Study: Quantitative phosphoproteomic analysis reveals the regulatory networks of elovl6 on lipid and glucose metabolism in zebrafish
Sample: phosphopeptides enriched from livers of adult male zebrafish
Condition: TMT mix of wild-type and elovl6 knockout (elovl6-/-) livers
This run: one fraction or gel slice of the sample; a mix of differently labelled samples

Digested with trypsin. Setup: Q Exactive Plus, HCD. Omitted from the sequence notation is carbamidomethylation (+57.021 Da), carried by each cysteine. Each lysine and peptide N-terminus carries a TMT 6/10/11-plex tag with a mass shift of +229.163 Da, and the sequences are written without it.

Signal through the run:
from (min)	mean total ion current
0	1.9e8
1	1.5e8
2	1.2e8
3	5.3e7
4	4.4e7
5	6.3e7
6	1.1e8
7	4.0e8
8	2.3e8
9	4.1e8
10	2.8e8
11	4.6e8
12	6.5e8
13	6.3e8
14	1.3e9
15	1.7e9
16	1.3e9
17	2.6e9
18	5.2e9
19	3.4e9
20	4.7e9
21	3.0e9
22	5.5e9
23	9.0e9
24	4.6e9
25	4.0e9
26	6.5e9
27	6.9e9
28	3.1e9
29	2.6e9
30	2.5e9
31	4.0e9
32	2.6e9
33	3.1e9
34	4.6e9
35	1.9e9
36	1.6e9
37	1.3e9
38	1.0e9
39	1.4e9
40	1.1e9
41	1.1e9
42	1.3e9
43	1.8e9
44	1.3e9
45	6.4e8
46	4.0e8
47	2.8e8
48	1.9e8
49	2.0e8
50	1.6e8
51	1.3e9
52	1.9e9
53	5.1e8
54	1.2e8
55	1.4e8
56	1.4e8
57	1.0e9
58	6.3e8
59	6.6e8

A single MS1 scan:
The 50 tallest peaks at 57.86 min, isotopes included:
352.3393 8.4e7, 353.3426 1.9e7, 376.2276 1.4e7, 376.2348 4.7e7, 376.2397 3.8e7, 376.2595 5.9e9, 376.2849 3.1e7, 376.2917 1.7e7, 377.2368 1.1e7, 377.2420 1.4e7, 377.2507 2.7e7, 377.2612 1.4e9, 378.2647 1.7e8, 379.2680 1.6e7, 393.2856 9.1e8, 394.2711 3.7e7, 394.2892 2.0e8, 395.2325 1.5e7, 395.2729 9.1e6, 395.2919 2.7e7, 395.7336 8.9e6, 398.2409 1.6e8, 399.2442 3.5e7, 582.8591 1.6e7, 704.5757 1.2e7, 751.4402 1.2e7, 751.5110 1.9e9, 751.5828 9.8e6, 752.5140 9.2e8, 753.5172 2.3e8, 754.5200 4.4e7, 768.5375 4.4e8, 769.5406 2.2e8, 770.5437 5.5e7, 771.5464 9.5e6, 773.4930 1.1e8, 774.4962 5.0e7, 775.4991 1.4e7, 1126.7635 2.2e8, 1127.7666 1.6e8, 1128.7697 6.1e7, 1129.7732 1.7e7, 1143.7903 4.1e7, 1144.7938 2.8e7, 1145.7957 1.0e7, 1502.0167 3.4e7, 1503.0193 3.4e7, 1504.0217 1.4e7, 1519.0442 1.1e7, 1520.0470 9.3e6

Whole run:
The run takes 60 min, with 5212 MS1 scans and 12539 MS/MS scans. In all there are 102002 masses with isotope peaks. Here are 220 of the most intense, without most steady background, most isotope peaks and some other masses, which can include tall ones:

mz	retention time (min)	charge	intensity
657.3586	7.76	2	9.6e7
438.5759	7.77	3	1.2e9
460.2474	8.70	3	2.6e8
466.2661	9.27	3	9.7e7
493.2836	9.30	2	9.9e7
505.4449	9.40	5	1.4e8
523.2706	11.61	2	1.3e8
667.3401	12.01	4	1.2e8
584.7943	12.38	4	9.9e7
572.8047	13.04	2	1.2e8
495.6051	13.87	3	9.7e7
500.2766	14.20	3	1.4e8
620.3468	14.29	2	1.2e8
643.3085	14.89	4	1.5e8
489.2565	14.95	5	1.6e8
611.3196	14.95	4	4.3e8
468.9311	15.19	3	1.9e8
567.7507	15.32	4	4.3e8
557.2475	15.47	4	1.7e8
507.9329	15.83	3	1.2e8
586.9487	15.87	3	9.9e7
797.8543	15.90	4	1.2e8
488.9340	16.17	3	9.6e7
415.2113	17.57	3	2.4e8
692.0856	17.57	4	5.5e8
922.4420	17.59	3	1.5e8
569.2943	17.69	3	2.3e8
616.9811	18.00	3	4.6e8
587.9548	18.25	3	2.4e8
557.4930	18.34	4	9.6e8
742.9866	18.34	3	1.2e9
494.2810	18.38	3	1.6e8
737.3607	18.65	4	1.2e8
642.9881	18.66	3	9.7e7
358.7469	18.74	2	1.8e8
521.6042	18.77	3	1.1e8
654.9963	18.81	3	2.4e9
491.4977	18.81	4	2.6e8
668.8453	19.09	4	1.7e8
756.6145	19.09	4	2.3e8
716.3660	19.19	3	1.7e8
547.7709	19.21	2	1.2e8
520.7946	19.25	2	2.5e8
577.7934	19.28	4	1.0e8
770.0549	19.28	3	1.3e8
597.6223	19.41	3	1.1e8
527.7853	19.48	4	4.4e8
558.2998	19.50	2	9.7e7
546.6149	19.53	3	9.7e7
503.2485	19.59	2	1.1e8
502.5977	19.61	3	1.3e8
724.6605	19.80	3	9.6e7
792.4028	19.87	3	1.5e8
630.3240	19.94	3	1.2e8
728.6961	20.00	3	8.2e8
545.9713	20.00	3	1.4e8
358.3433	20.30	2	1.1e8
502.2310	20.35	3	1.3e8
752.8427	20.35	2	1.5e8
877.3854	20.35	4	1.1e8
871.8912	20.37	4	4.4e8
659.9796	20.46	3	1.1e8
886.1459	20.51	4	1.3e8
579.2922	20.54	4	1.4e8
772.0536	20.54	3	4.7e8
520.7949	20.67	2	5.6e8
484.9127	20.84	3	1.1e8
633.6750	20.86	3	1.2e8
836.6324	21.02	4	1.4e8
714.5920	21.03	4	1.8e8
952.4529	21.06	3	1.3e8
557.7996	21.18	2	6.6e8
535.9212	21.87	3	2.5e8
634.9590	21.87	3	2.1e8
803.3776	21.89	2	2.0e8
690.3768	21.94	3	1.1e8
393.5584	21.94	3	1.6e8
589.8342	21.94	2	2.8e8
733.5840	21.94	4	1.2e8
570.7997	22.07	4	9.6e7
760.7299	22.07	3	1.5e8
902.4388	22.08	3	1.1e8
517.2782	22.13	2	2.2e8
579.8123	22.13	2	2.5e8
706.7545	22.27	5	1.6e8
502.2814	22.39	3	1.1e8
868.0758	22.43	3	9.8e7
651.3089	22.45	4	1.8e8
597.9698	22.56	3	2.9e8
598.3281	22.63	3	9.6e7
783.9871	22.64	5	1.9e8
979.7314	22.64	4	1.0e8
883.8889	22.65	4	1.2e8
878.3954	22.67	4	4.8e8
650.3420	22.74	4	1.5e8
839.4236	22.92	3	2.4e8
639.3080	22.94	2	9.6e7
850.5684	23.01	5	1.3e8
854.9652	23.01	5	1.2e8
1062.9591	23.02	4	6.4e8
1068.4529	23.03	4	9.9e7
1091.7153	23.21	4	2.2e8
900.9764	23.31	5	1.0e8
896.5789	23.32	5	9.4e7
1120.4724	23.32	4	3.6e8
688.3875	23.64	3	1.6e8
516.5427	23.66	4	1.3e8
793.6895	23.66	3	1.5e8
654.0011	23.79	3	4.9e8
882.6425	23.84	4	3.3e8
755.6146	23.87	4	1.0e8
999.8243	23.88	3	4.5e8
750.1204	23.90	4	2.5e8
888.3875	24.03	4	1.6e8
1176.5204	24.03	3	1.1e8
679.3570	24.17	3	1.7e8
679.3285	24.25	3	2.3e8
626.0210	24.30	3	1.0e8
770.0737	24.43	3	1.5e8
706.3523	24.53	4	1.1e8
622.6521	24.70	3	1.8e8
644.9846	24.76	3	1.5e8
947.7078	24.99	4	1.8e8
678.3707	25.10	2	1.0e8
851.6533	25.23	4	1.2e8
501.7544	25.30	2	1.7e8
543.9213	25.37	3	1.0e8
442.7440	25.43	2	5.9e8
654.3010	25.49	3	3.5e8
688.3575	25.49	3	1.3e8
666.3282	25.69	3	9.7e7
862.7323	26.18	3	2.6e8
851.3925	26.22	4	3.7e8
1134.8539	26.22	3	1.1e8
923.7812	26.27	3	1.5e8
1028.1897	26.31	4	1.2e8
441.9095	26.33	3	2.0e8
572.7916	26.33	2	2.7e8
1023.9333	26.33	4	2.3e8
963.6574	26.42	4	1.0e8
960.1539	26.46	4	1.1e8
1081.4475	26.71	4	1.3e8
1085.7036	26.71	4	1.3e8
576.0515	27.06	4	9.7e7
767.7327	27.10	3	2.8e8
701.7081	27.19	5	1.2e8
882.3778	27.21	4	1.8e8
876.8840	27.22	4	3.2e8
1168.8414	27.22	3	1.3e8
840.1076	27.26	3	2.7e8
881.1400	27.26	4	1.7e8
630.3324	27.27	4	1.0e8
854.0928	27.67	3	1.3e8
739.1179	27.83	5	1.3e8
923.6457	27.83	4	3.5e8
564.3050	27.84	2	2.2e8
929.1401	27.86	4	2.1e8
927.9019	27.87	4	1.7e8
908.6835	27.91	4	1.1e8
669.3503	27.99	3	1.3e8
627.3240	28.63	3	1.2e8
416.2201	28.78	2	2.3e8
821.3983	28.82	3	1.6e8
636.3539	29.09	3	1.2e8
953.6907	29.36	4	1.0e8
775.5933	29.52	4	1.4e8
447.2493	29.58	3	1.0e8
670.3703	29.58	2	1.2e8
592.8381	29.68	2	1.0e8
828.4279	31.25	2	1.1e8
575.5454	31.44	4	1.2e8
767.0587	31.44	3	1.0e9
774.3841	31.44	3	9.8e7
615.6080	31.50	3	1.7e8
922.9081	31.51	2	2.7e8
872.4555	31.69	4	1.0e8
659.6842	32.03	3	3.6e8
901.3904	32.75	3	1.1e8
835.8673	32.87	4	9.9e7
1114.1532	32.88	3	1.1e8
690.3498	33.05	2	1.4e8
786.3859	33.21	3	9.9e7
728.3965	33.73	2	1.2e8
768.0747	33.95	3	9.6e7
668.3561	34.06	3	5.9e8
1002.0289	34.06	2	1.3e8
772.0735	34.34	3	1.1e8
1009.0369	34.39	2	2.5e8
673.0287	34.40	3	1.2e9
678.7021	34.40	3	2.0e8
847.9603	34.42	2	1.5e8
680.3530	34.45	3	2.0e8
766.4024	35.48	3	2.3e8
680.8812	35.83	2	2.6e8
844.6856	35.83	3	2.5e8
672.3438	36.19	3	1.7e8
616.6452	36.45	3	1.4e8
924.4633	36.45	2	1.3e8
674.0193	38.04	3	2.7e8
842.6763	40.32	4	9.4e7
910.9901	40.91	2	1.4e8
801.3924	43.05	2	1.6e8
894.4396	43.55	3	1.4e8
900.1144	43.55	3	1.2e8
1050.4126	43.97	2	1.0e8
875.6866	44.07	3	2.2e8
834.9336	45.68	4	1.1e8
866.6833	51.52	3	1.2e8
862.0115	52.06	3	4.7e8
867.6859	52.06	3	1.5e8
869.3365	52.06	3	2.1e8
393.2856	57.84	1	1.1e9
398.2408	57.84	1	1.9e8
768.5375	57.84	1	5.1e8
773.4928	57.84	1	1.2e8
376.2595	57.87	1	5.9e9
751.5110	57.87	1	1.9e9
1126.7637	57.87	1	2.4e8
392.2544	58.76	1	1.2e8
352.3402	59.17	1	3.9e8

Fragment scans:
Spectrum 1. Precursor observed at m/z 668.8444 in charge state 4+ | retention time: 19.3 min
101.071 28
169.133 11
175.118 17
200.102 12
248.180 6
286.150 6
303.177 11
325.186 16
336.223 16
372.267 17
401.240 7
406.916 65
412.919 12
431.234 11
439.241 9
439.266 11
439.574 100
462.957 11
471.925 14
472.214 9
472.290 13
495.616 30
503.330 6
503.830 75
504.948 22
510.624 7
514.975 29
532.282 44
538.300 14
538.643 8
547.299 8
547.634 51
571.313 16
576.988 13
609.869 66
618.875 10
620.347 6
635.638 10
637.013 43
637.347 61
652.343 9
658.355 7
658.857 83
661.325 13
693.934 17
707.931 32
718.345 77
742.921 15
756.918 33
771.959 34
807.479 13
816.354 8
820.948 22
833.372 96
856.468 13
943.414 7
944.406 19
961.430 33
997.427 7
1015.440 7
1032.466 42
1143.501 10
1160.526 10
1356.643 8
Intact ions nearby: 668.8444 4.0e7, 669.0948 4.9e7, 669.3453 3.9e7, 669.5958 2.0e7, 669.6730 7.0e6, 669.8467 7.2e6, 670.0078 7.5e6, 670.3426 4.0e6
Ion assignments:
- 439.57: b7^3
- 833.37: y7
- 658.86: b7^2
- 718.35: y6
- 503.83: b5-H3PO4^2
- 609.87: b7-H3PO4^2
- 547.63: b10^3
- 532.28: y4
- 1032.47: y9
- 771.96: b10-H3PO4^2
- 756.92: b9^2
- 961.43: y8
- 707.93: b9-H3PO4^2
- 101.07: Q immonium
- 820.95: b10^2
- 504.95: b9^3
- 944.41: y8-NH3
- 175.12: y1
- 372.27: b2^2
- 571.31: b11^3
- 325.19: PVQ internal
- 471.93: b8^3
- 856.47: b11^2
- 661.33: y5
- 807.48: b11-H3PO4^2
- 200.10: QA internal
- 431.23: y3
- 303.18: y2
- 1160.53: y10
- 1143.50: y10-NH3
- 472.21: y8-H2O^2
- 652.34: b13^3
- 1356.64: y12
- 1015.44: y9-NH3
- 943.41: y8-H2O
- 286.15: y2-NH3
Candidate: RKPPS[Phospho]PDPVQAQDGETQQR (very high, 99%)

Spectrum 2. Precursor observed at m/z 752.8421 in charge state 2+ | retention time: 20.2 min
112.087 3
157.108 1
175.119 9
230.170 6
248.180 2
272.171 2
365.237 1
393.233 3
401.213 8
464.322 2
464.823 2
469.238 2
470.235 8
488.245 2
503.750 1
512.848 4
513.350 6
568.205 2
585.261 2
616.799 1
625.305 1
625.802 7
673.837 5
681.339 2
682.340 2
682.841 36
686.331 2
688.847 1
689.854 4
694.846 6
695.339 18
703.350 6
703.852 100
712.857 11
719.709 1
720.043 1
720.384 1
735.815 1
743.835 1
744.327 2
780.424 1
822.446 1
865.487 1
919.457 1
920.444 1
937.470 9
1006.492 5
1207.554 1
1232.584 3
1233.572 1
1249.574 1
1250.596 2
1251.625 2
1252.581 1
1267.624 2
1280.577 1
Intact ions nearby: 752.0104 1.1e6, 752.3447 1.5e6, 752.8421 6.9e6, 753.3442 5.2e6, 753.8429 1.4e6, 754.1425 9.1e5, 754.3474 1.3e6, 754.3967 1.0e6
Ion assignments:
- 703.85: precursor-H3PO4^2
- 937.47: b5
- 175.12: y1
- 470.24: y4-H3PO4
- 401.21: y3
- 230.17: intact tag
- 1006.49: b6-H3PO4
- 393.23: b1
- 112.09: R-NH3 immonium
- 1232.58: b8-H3PO4
- 469.24: b5^2
- 744.33: precursor-NH3^2
- 585.26: y5-H3PO4
- 568.21: y4
- 920.44: b5-NH3
- 157.11: y1-H2O
- 743.84: precursor-H2O^2
- 365.24: a1
- 616.80: b8-H3PO4^2
- 822.45: b4
- 503.75: b6-H3PO4^2
- 919.46: b5-H2O
Candidate: YWSRDS[Phospho]PER (very high, 99%)

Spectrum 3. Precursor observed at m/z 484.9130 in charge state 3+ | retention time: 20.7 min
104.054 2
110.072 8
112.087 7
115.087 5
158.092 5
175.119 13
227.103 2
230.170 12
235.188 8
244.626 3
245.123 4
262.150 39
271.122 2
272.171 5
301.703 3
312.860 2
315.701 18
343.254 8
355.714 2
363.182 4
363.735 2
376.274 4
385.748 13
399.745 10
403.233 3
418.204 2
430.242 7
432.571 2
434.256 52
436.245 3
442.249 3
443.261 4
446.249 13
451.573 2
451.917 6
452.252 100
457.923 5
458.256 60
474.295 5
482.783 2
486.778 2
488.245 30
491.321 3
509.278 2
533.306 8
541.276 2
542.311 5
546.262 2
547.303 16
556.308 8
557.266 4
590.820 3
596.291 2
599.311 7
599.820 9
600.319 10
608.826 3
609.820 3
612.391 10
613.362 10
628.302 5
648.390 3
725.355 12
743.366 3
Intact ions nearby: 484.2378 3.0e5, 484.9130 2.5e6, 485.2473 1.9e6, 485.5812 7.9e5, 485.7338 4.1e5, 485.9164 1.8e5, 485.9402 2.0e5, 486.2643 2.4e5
Ion assignments:
- 452.25: precursor-H3PO4^3
- 434.26: b6-H3PO4^2
- 262.15: y2
- 488.25: y4
- 315.70: b3^2
- 547.30: b8-H3PO4^2
- 175.12: y1
- 230.17: intact tag
- 725.36: y7-H3PO4
- 613.36: b3-NH3
- 399.75: b5^2
- 343.25: b1
- 112.09: R-NH3 immonium
- 474.30: b2
- 158.09: y1-NH3
- 628.30: y6-H3PO4
- 557.27: y5-H3PO4
- 363.18: y7-H3PO4^2
- 245.12: y2-NH3
- 590.82: b9-H3PO4^2
- 244.63: y4^2
- 596.29: b8^2
- 227.10: PE internal
- 355.71: b4-NH3^2
- 482.78: b7-H3PO4^2
- 104.05: M immonium
Candidate: LMRPAS[Phospho]PESR (very high, 99%)

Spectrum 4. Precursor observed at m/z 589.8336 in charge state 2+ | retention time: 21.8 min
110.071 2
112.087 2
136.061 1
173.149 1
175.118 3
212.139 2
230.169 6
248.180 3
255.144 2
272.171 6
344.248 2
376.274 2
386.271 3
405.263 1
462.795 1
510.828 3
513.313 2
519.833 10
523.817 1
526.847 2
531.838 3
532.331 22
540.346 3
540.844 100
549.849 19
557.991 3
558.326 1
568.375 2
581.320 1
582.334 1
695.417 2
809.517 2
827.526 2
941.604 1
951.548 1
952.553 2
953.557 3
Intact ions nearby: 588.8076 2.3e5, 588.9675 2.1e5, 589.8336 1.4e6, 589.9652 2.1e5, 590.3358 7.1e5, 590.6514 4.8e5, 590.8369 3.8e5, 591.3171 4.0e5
Ion assignments:
- 540.84: precursor-H3PO4^2
- 272.17: y2
- 230.17: intact tag
- 175.12: y1
- 386.27: b1
- 568.38: b3-H3PO4
- 695.42: y6-H3PO4
- 809.52: b5-H3PO4
- 255.14: y2-NH3
- 513.31: y4
- 112.09: R-NH3 immonium
- 582.33: y5-H3PO4
- 581.32: precursor-NH3^2
- 405.26: b5-H3PO4^2
Candidate: RLS[Phospho]IQPR (high, 90%); alternatively RLS[Phospho]AIGPR (very low, 5%)
Another sequence also explains some of the peaks.

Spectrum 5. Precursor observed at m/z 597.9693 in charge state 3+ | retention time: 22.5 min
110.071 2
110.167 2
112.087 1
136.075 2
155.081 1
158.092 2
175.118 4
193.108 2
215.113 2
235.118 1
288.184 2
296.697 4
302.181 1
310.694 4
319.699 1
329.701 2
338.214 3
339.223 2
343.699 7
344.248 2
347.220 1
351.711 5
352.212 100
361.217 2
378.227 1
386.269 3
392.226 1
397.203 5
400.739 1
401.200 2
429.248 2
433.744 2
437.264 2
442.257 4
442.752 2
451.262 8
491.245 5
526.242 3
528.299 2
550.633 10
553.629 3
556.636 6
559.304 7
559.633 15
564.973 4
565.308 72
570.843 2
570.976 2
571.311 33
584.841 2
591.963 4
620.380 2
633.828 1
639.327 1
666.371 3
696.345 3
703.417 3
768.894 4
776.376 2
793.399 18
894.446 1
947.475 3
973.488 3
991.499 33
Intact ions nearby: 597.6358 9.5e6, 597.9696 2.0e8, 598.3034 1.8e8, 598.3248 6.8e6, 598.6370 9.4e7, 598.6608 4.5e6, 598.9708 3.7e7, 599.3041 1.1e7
Ion assignments:
- 352.21: b4-H3PO4^2
- 565.31: precursor-H3PO4^3
- 991.50: y9
- 793.40: y7
- 451.26: b6-H3PO4^2
- 491.25: b6-H2O^2
- 397.20: y7^2
- 175.12: y1
- 591.96: precursor-H2O^3
- 310.69: b3^2
- 696.35: y6
- 703.42: b4-H3PO4
- 973.49: y9-H2O
- 386.27: b1
- 666.37: b10-H3PO4^2
- 526.24: y4
- 215.11: y2-NH3
- 584.84: b9-H3PO4^2
- 136.08: Y immonium
- 401.20: b4^2
- 110.07: H immonium
- 776.38: y7-NH3
- 158.09: y1-NH3
- 620.38: b3
- 528.30: b8-H3PO4^2
- 894.45: y8
- 235.12: PH internal
- 400.74: b5-H3PO4^2
- 633.83: b9^2
- 155.08: PG internal
- 639.33: y5
- 302.18: b3-NH3^2
- 112.09: R-NH3 immonium
Candidate: RPHT[Phospho]PTPGIYMGR (very high, 99%)

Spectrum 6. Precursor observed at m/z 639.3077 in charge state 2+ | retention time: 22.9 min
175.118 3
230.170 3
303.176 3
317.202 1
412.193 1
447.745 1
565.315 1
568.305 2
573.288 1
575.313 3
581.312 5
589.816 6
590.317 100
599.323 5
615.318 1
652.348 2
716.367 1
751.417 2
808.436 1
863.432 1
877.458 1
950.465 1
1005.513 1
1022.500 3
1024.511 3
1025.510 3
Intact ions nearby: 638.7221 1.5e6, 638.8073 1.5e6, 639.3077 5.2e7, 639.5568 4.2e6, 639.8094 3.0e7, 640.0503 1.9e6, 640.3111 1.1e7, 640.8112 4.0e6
Ion assignments:
- 590.32: precursor-H3PO4^2
- 175.12: y1
- 230.17: intact tag
- 303.18: y2
- 751.42: b5
- 652.35: b4
- 877.46: b7-H3PO4
- 863.43: y8-H3PO4
- 565.32: b3
- 615.32: y6-H3PO4
- 317.20: b1
- 1005.51: b8-H3PO4
- 716.37: y7-H3PO4
- 808.44: b6
Candidate: SFTSVGS[Phospho]QR (very high, 99%)

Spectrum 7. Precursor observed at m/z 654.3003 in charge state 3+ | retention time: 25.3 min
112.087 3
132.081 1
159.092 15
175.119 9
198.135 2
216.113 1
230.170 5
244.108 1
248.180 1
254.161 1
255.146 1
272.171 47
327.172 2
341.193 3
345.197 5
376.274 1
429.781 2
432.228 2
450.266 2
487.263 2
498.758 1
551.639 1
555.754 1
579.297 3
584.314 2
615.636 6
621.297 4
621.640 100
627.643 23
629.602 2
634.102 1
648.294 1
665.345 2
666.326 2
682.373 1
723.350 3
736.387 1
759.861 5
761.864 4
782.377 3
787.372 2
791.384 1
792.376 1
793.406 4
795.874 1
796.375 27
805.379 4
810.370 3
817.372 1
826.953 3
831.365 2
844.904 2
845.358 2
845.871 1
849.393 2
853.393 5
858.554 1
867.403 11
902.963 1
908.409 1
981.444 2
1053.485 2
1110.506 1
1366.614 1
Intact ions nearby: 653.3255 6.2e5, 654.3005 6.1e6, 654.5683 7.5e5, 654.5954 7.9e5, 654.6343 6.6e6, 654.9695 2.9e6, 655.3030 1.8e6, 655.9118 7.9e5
Ion assignments:
- 621.64: precursor-H3PO4^3
- 272.17: y2
- 796.38: b14-H3PO4^2
- 159.09: W immonium
- 867.40: b7
- 175.12: y1
- 230.17: intact tag
- 345.20: b1
- 759.86: y15-H3PO4^2
- 761.86: b13^2
- 341.19: y3-H3PO4
- 723.35: b5
- 579.30: b3
- 112.09: R-NH3 immonium
- 666.33: b4
- 432.23: b2
- 844.90: b15-H3PO4^2
- 845.36: b14^2
- 1053.49: b8
- 849.39: b7-H2O
- 254.16: y2-H2O
- 1110.51: b9
- 255.15: y2-NH3
- 244.11: GW internal
- 908.41: y8
- 682.37: y6-H3PO4
- 792.38: b6-H2O
- 498.76: y9-H3PO4^2
- 216.11: GW-CO internal
- 1366.61: b12
Candidate: DSFSGSGWGAGQRS[Phospho]PR (very high, 99%)

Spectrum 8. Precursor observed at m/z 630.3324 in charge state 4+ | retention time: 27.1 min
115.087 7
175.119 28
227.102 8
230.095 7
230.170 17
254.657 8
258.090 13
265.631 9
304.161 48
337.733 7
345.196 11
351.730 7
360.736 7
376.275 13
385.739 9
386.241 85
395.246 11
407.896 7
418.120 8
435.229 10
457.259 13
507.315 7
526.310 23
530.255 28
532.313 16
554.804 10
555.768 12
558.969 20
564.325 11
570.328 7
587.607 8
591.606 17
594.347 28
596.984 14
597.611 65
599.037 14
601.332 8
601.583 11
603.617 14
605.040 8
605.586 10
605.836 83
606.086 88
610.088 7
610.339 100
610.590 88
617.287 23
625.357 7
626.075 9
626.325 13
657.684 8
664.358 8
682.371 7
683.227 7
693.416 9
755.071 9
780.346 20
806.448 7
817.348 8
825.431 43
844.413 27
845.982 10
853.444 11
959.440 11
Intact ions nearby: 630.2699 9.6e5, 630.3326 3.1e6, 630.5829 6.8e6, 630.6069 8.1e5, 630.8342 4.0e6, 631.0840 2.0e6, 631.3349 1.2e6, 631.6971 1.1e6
Ion assignments:
- 606.09: precursor-H3PO4^4 M+1
- 386.24: b3-H3PO4^2
- 605.84: precursor-H3PO4^4
- 304.16: y2
- 825.43: y14^2
- 530.26: y4
- 175.12: y1
- 844.41: y7
- 617.29: y5
- 558.97: b10^3
- 230.17: intact tag
- 596.98: b11^3
- 626.33: precursor-NH3^4 M+1
- 345.20: b1
- 959.44: y8
- 845.98: b11-H3PO4^2
- 435.23: b3^2
- 626.08: precursor-NH3^4
- 265.63: y4^2
- 407.90: b6^3
- 351.73: b2^2
Candidate: DKS[Phospho]PVRQPIDNLSPEER (very high, 99%)

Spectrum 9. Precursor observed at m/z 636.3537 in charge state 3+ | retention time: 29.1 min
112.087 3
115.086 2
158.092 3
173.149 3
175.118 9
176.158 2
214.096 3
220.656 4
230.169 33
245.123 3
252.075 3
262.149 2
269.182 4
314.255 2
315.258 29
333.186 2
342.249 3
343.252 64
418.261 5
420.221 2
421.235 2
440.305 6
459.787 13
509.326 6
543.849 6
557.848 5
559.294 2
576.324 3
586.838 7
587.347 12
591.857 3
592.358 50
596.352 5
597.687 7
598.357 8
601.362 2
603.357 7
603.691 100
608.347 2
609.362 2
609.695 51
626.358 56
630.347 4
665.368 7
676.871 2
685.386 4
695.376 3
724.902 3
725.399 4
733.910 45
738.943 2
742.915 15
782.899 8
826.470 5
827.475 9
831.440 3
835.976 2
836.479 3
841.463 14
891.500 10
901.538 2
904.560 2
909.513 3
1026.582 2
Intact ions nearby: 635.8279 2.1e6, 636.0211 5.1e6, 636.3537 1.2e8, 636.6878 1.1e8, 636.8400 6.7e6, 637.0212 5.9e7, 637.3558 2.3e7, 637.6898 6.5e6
Ion assignments:
- 603.69: precursor-H3PO4^3
- 343.25: b1
- 626.36: y6
- 592.36: b9-H3PO4^2
- 733.91: y14-H3PO4^2
- 230.17: intact tag
- 315.26: a1
- 459.79: b6^2
- 891.50: y9-H3PO4
- 175.12: y1
- 782.90: y14^2
- 440.31: b2
- 557.85: b8^2
- 630.35: precursor-H2O^3
- 685.39: y13-H3PO4^2
- 112.09: R-NH3 immonium
- 245.12: y2-NH3
- 695.38: y7-H3PO4
- 576.32: PPPQR internal
- 158.09: y1-NH3
- 420.22: PPPQ internal
- 333.19: y3
- 608.35: y6-H2O
- 738.94: b12-H3PO4^2
- 262.15: y2
- 901.54: b6-NH3
Candidate: LPPPQRPVS[Phospho]PPVASR (very high, 99%)

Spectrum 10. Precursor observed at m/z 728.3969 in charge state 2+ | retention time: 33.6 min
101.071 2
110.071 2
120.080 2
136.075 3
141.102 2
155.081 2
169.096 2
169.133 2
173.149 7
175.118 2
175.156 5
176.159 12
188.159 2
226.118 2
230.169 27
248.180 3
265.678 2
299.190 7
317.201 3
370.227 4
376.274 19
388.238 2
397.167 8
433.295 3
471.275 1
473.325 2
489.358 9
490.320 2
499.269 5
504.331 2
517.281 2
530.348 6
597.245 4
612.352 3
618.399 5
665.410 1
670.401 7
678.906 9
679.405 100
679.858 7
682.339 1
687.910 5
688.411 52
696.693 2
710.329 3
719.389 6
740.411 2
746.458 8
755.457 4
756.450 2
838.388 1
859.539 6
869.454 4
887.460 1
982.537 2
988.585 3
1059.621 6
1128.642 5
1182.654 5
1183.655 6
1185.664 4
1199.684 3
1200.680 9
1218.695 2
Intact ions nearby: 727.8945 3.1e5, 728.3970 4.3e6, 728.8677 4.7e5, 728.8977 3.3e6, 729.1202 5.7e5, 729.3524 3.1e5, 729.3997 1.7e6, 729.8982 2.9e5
Ion assignments:
- 679.41: precursor-H3PO4^2
- 230.17: intact tag
- 376.27: y1
- 489.36: y2
- 746.46: y4
- 397.17: b1
- 719.39: precursor-H2O^2
- 1059.62: y7
- 859.54: y5
- 618.40: y3
- 499.27: b3-H3PO4
- 597.25: b3
- 370.23: b2-H3PO4
- 869.45: b6-H3PO4
- 988.59: y6
- 710.33: b4
- 612.35: b4-H3PO4
- 982.54: b7-H3PO4
- 740.41: b5-H3PO4
- 101.07: Q immonium
- 838.39: b5
- 682.34: a4
Candidate: S[Phospho]AEIQELK (very high, 99%)

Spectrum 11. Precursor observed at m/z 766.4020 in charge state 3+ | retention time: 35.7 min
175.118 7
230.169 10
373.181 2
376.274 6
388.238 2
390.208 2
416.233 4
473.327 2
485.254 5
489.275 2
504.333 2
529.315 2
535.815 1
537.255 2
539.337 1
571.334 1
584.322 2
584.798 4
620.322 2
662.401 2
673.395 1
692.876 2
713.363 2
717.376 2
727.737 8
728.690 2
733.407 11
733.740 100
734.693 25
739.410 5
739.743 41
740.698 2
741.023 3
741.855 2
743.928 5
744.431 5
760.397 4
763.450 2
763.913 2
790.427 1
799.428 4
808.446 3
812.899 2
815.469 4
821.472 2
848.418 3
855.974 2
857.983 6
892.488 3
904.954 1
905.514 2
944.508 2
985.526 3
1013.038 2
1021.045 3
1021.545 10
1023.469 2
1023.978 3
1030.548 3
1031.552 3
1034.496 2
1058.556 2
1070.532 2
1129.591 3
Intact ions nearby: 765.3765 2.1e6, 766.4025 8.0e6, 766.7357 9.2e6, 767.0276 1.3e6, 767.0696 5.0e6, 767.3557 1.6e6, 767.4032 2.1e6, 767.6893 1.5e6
Ion assignments:
- 733.74: precursor-H3PO4^3
- 230.17: intact tag
- 175.12: y1
- 857.98: y14^2
- 485.25: b3-H3PO4
- 744.43: y7
- 743.93: y12^2
- 760.40: precursor-H2O^3
- 584.80: b6^2
- 416.23: b2
- 815.47: y8
- 799.43: b12-H3PO4^2
- 808.45: y13^2
- 848.42: b12^2
- 1129.59: y11
- 892.49: y15-H3PO4^2
- 1058.56: y10
- 692.88: b9-H3PO4^2
- 812.90: b11^2
- 855.97: b13-H3PO4^2
- 388.24: a2
- 390.21: y3
- 584.32: b4-H3PO4
- 944.51: y9
- 620.32: b7^2
- 713.36: b5-H3PO4
- 489.28: y4
- 373.18: y3-NH3
- 763.91: b11-H3PO4^2
- 673.40: y6
- 904.95: b13^2
- 535.82: b6-H3PO4^2
- 571.33: b7-H3PO4^2
Candidate: GES[Phospho]VEKANEAAALVSQR (very high, 99%)

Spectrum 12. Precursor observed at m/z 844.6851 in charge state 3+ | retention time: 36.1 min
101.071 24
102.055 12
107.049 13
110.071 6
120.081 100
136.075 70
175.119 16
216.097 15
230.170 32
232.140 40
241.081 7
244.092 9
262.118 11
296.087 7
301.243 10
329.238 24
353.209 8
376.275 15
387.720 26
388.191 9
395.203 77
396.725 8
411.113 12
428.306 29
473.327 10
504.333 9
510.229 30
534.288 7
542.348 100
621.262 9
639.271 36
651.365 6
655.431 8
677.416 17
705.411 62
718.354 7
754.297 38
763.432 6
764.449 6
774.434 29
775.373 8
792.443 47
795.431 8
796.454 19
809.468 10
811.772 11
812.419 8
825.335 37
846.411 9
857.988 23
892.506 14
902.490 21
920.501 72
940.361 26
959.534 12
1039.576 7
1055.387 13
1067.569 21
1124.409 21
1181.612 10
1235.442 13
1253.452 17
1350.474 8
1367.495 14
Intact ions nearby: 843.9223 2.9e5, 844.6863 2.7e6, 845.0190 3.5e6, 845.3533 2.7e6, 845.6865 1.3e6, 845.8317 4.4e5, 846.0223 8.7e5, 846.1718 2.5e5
Ion assignments:
- 120.08: F immonium
- 542.35: b3
- 395.20: y3
- 920.50: b6
- 136.08: Y immonium
- 705.41: b4
- 792.44: b5
- 232.14: y2
- 754.30: y6
- 825.34: y7
- 639.27: y5
- 230.17: intact tag
- 510.23: y4
- 774.43: b5-H2O
- 428.31: b2
- 940.36: y8
- 329.24: b1
- 101.07: Q immonium
- 1124.41: y10-H3PO4
- 902.49: b6-H2O
- 1067.57: b7
- 677.42: a4
- 1253.45: y11-H3PO4
- 175.12: y1
- 216.10: SQ internal
- 1367.50: y12-H3PO4
- 892.51: a6
- 1055.39: y9
- 102.06: E immonium
- 262.12: FN internal
- 301.24: a1
- 1181.61: b8
- 621.26: y5-H2O
- 244.09: NE internal
- 1039.58: a7
- 764.45: a5
Candidate: VVNYSQFNES[Phospho]DDADEDYGR (very high, 99%)

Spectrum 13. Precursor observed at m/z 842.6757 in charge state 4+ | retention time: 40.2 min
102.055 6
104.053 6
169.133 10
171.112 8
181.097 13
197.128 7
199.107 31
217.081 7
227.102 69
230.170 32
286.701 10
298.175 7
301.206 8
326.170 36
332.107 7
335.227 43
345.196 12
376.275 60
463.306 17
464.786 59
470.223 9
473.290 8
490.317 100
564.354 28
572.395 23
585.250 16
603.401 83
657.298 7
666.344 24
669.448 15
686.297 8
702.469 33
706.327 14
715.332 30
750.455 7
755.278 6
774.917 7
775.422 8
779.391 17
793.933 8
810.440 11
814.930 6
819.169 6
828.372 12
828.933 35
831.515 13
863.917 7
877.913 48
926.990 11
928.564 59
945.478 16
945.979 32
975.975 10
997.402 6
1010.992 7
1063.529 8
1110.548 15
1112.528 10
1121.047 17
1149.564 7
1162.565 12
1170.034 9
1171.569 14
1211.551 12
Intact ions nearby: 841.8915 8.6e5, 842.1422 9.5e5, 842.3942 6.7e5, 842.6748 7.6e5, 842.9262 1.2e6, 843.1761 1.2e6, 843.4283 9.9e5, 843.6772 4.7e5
Ion assignments:
- 490.32: y2
- 603.40: y3
- 227.10: PE internal
- 376.28: y1
- 464.79: y6^2
- 928.56: y6
- 877.91: b12^2
- 326.17: PEV internal
- 828.93: b12-H3PO4^2
- 702.47: y4
- 230.17: intact tag
- 199.11: TP internal
- 715.33: b9^2
- 666.34: b9-H3PO4^2
- 1121.05: b18-H3PO4^2
- 779.39: b11-H3PO4^2
- 585.25: PVSADD internal
- 706.33: b9-H2O^2
- 1171.57: b19-H3PO4^2
- 181.10: TP-H2O internal
- 831.52: y5
- 828.37: b11^2
- 1211.55: b19-H2O^2
- 345.20: b1
- 926.99: b14-H3PO4^2
- 975.98: b14^2
- 169.13: VP-CO internal
- 1112.53: b17^2
- 470.22: PVSAD internal
- 1170.03: b18^2
- 1063.53: b17-H3PO4^2
- 171.11: TP-CO internal
- 473.29: y2-NH3
- 217.08: SE internal
- 197.13: VP internal
- 332.11: DSE internal
- 657.30: b5-H3PO4
- 102.06: E immonium
- 755.28: b5
Candidate: DGAS[Phospho]DSETKPEVPVSADDTPEVLNK (high, 90%); alternatively DGASDS[Phospho]ETKPEVPVSADDTPEVLNK (very low, 5%)
Positional isomers that this scan does not fully resolve.

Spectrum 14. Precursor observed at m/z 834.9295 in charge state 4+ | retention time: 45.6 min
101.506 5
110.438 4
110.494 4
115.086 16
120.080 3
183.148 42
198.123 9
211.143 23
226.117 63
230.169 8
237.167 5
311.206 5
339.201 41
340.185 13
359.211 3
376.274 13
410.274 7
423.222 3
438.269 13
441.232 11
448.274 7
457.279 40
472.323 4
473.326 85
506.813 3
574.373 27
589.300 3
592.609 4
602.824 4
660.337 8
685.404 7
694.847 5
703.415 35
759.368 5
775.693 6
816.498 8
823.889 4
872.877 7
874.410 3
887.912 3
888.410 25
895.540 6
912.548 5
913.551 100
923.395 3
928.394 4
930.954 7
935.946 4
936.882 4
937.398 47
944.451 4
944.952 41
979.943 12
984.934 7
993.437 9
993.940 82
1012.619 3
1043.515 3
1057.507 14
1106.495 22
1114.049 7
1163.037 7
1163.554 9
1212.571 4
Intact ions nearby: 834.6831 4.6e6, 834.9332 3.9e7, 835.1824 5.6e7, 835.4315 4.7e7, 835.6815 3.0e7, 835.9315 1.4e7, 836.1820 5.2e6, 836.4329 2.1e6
Ion assignments:
- 913.55: y6
- 473.33: y2
- 993.94: b12^2
- 226.12: PQ internal
- 937.40: b11^2
- 183.15: IP-CO internal
- 944.95: b12-H3PO4^2
- 339.20: IPQ internal
- 457.28: y6^2
- 703.42: y4
- 574.37: y3
- 888.41: b11-H3PO4^2
- 211.14: IP internal
- 1106.50: b14^2
- 1057.51: b14-H3PO4^2
- 340.19: EIP internal
- 438.27: PQLV internal
- 376.27: y1
- 441.23: PIET internal
- 198.12: PQ-CO internal
- 660.34: b7^2
- 816.50: y5
- 230.17: intact tag
- 872.88: b10^2
- 1163.04: b15^2
- 984.93: b12-H2O^2
- 685.40: y4-H2O
- 1114.05: b15-H3PO4^2
- 448.27: y6-H2O^2
- 895.54: y6-H2O
- 237.17: y2^2
- 694.85: b8-H3PO4^2
- 759.37: b9-H3PO4^2
- 1212.57: b16^2
- 928.39: b11-H2O^2
- 602.82: b6^2
- 823.89: b10-H3PO4^2
- 506.81: y7^2
- 1012.62: y7
- 589.30: b3
- 359.21: b1
Candidate: ETEEEKDS[Phospho]EEEIPQLVPIETPK (very high, 99%)

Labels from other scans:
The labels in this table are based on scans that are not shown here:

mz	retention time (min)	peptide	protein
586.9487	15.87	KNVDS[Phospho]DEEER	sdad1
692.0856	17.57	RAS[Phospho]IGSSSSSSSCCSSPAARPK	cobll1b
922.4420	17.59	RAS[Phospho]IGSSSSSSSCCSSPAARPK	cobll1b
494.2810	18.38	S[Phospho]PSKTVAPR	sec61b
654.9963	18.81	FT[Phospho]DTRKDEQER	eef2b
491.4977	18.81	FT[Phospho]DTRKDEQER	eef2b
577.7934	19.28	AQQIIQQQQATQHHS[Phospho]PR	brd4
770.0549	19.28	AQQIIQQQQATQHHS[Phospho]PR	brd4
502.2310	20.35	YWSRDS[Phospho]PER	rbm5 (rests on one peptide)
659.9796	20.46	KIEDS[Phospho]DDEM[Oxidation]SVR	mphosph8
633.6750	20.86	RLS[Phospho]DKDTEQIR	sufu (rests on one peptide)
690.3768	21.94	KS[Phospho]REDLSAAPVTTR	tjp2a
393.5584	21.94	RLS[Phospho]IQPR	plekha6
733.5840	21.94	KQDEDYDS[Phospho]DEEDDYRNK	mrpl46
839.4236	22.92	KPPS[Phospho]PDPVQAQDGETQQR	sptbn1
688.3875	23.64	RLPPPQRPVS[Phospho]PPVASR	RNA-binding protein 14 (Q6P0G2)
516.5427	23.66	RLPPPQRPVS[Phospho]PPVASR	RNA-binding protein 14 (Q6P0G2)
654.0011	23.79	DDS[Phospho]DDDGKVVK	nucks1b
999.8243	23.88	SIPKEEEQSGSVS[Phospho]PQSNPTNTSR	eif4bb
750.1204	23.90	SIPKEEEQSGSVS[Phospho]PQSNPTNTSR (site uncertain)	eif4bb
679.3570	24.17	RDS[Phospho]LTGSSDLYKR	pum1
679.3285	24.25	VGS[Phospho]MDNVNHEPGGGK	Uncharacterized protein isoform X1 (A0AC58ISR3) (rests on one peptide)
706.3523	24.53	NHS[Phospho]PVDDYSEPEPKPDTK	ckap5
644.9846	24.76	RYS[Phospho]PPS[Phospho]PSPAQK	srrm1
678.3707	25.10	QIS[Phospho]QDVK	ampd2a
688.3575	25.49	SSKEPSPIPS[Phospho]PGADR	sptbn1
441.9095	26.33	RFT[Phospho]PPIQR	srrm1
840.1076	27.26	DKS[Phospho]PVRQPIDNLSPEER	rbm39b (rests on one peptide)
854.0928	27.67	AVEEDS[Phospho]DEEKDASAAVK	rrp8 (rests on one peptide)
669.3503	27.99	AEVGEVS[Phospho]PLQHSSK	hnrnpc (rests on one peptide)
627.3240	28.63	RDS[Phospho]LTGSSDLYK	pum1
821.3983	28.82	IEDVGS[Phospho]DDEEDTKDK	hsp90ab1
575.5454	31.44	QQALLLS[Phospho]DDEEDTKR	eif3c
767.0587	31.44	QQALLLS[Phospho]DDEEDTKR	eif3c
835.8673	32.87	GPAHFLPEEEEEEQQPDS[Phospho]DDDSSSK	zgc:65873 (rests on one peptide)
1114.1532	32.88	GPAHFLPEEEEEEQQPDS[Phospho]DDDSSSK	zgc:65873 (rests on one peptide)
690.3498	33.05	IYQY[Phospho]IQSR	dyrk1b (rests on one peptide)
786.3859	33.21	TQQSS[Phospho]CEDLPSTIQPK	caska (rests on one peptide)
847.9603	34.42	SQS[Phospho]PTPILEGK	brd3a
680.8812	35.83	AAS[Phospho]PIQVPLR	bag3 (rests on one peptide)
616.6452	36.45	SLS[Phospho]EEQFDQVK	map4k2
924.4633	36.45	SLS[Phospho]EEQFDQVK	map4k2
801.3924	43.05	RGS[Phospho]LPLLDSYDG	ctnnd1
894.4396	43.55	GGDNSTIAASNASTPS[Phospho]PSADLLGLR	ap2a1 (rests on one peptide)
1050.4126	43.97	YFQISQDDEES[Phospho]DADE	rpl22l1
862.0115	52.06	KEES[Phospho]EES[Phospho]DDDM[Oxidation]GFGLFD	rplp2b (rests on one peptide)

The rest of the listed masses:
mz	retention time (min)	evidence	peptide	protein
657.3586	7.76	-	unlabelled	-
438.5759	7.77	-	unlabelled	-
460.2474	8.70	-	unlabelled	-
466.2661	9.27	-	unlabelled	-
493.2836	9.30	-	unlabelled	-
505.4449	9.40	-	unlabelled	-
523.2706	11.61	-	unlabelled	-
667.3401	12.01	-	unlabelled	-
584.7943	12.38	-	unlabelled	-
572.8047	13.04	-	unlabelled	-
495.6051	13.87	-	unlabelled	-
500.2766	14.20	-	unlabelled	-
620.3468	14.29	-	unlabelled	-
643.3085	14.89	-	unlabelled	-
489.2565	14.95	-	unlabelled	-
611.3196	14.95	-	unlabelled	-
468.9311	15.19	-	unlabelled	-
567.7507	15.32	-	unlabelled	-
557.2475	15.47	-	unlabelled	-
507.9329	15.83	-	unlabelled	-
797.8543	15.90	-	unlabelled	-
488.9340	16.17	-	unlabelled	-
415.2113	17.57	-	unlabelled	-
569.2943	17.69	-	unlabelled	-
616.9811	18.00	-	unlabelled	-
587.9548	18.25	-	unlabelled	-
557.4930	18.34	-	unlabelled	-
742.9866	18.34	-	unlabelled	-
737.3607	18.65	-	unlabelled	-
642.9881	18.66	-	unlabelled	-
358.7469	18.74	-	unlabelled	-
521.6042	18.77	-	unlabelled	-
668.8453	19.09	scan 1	RKPPS[Phospho]PDPVQAQDGETQQR	sptbn1
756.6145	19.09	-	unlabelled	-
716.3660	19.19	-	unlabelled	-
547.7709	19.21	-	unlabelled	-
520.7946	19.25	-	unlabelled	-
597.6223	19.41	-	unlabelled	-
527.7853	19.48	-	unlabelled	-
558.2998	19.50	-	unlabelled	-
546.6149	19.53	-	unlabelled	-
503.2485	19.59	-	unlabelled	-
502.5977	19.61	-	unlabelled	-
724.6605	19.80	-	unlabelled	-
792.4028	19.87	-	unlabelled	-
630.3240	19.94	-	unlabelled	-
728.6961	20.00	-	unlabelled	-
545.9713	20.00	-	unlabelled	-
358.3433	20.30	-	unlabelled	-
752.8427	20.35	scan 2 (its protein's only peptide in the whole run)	YWSRDS[Phospho]PER	rbm5 (rests on one peptide)
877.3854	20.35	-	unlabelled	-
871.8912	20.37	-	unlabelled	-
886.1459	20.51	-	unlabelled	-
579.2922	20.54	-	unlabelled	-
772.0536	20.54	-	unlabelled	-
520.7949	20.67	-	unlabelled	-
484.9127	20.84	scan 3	LMRPAS[Phospho]PESR	morc2
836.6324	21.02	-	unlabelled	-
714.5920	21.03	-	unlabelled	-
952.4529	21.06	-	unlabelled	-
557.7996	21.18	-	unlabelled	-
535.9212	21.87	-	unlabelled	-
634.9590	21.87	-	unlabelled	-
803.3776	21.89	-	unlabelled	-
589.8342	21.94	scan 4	RLS[Phospho]IQPR	plekha6
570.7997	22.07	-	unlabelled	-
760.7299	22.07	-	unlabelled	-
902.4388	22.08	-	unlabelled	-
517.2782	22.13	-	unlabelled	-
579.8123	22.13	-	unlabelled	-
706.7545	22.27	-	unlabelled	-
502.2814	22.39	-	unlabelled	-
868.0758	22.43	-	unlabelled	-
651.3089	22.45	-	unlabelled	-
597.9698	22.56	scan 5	RPHT[Phospho]PTPGIYMGR	tra2b
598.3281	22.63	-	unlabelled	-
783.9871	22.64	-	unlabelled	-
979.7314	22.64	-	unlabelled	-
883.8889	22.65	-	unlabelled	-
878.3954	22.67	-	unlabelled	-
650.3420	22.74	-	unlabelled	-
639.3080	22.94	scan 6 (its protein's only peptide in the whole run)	SFTSVGS[Phospho]QR	cxadr (rests on one peptide)
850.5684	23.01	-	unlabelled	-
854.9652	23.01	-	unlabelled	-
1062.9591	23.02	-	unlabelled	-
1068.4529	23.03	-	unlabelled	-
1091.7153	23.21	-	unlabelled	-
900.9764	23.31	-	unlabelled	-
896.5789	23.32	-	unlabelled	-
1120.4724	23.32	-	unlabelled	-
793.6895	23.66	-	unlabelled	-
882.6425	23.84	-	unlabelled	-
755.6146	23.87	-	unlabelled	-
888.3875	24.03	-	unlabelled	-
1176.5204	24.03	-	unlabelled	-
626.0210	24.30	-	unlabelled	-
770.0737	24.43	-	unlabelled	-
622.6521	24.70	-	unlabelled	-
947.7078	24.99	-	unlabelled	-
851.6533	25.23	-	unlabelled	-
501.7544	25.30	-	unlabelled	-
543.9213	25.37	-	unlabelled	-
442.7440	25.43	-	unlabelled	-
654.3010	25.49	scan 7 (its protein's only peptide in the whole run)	DSFSGSGWGAGQRS[Phospho]PR	akap8l (rests on one peptide)
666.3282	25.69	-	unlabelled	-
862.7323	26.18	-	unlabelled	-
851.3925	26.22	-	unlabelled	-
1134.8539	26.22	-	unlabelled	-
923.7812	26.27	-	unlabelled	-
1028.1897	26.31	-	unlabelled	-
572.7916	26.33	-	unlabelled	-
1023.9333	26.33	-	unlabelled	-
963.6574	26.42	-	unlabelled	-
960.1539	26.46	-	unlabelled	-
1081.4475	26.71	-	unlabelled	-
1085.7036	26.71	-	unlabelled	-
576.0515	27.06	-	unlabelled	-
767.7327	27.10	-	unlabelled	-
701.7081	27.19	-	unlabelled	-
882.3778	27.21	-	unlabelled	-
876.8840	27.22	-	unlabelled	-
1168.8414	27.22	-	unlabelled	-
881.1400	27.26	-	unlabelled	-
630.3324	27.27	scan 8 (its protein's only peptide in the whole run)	DKS[Phospho]PVRQPIDNLSPEER	rbm39b (rests on one peptide)
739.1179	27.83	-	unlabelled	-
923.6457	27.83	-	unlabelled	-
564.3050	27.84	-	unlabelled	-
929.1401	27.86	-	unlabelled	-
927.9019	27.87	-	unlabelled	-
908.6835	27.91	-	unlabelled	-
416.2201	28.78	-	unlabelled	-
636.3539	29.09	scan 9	LPPPQRPVS[Phospho]PPVASR	RNA-binding protein 14 (Q6P0G2)
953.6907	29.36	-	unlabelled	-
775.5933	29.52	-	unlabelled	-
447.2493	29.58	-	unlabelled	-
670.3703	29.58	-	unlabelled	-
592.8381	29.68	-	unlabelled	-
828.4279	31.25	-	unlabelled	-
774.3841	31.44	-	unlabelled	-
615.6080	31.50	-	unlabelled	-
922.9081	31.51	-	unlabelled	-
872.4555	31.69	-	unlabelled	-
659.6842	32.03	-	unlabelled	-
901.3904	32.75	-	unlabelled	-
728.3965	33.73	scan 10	S[Phospho]AEIQELK	lsm14ab
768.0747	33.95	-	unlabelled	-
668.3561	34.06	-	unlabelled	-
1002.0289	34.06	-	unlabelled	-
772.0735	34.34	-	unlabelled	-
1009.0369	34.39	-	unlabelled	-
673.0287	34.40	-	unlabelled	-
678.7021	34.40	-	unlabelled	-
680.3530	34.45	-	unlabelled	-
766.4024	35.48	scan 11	GES[Phospho]VEKANEAAALVSQR	dbnlb
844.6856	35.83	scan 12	VVNYSQFNES[Phospho]DDADEDYGR	nucks1a
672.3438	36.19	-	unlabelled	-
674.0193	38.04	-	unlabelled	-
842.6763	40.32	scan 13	DGAS[Phospho]DSETKPEVPVSADDTPEVLNK (site uncertain)	cds2
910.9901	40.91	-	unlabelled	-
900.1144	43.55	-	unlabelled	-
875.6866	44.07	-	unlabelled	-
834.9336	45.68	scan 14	ETEEEKDS[Phospho]EEEIPQLVPIETPK	rsl1d1
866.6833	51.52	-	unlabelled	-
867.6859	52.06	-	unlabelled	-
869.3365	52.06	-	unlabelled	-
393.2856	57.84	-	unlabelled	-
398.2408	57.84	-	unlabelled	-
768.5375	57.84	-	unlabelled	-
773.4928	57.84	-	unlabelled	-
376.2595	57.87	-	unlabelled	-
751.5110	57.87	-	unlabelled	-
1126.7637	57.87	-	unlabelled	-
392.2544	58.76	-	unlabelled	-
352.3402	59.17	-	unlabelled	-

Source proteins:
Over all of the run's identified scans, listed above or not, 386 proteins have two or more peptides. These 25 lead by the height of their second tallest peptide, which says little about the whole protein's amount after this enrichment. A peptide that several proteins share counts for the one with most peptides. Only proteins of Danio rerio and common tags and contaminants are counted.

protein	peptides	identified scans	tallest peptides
Spectrin beta chain (sptbn1, A0AB13A3L2)	7	16	2.4e8 1.7e8 1.3e8
Serine/arginine repetitive matrix protein 1 (srrm1, E7F1X7)	8	23	2.0e8 1.5e8 5.2e7
Pumilio homolog 1 (pum1, S6B5C2)	5	9	1.7e8 1.2e8 2.2e7
RNA-binding protein 14 (zgc:77262, Q6P0G2)	2	9	1.6e8 1.2e8
Catenin delta-1 isoform X3 (ctnnd1, A0AC58JST6)	8	15	1.6e8 9.0e7 1.2e7
Eukaryotic translation initiation factor 4E transporter isoform X1 (eif4enif1, A0AC58JRD3)	6	10	1.5e8 8.6e7 1.0e7
Transformer-2 protein homolog alpha (tra2b, A0A8M2BEY8)	4	8	2.9e8 8.0e7 1.3e7
Eukaryotic translation initiation factor 4E family member 1c (eif4e1c, B8A6A1)	2	7	7.9e7 7.8e7
Heat shock protein HSP 90-beta (hsp90ab1, O57521)	2	4	1.6e8 6.2e7
Branchpoint-bridging protein (sf1, A0A0R4IBT0)	2	3	5.1e7 4.5e7
Drebrin-like b (dbnlb, F1QIB3)	3	11	2.3e8 4.4e7 3.9e6
Protein IWS1 homolog isoform X1 (iws1, A0A8M1RRH3)	6	9	4.3e7 4.1e7 3.8e7
Interferon regulatory factor 2-binding protein 1 (irf2bp1, Q1LV17)	2	7	4.6e7 4.0e7
Nuclear casein kinase and cyclin-dependent kinase substrate 1 (nucks1a, Q66I37)	6	15	2.5e8 2.7e7 4.0e6
Kinesin-like protein KIF1C (si:ch73-375g18.1, A0AC58IMS7)	3	6	3.0e7 2.7e7 2.2e7
Heterogeneous nuclear ribonucleoprotein K (hnrnpk, F1QWB4)	2	4	3.5e7 2.7e7
Nucleolin (ncl, B8JLQ3)	16	20	3.0e7 2.6e7 1.7e7
Phosphorylase b kinase regulatory subunit alpha, skeletal muscle isoform isoform X1 (phka1a, A0AC58G131)	2	3	3.9e7 2.6e7
AHNAK nucleoprotein (ahnak, F1QZ50)	5	10	5.7e7 2.4e7 5.6e6
Histidine ammonia-lyase isoform X1 (hal, A0AC58IU14)	3	10	5.4e7 2.4e7 1.2e7
Eukaryotic translation initiation factor 3 subunit C (eif3c, Q6PFQ2)	2	7	1.0e9 2.3e7
Uncharacterized protein acin1a isoform X1 (acin1a, A0A8M2BIJ9)	2	3	7.8e7 2.2e7
Band 4.1-like protein 2 isoform X1 (wu:fi46h04, A0AC58I782)	4	5	8.3e7 2.0e7 1.2e7
2-oxoisovalerate dehydrogenase subunit alpha (bckdha, Q4VBU0)	3	4	2.7e7 1.8e7 0
Tight junction protein ZO-2a isoform X1 (tjp2a, A0A8M3B637)	8	14	1.1e8 1.7e7 4.9e6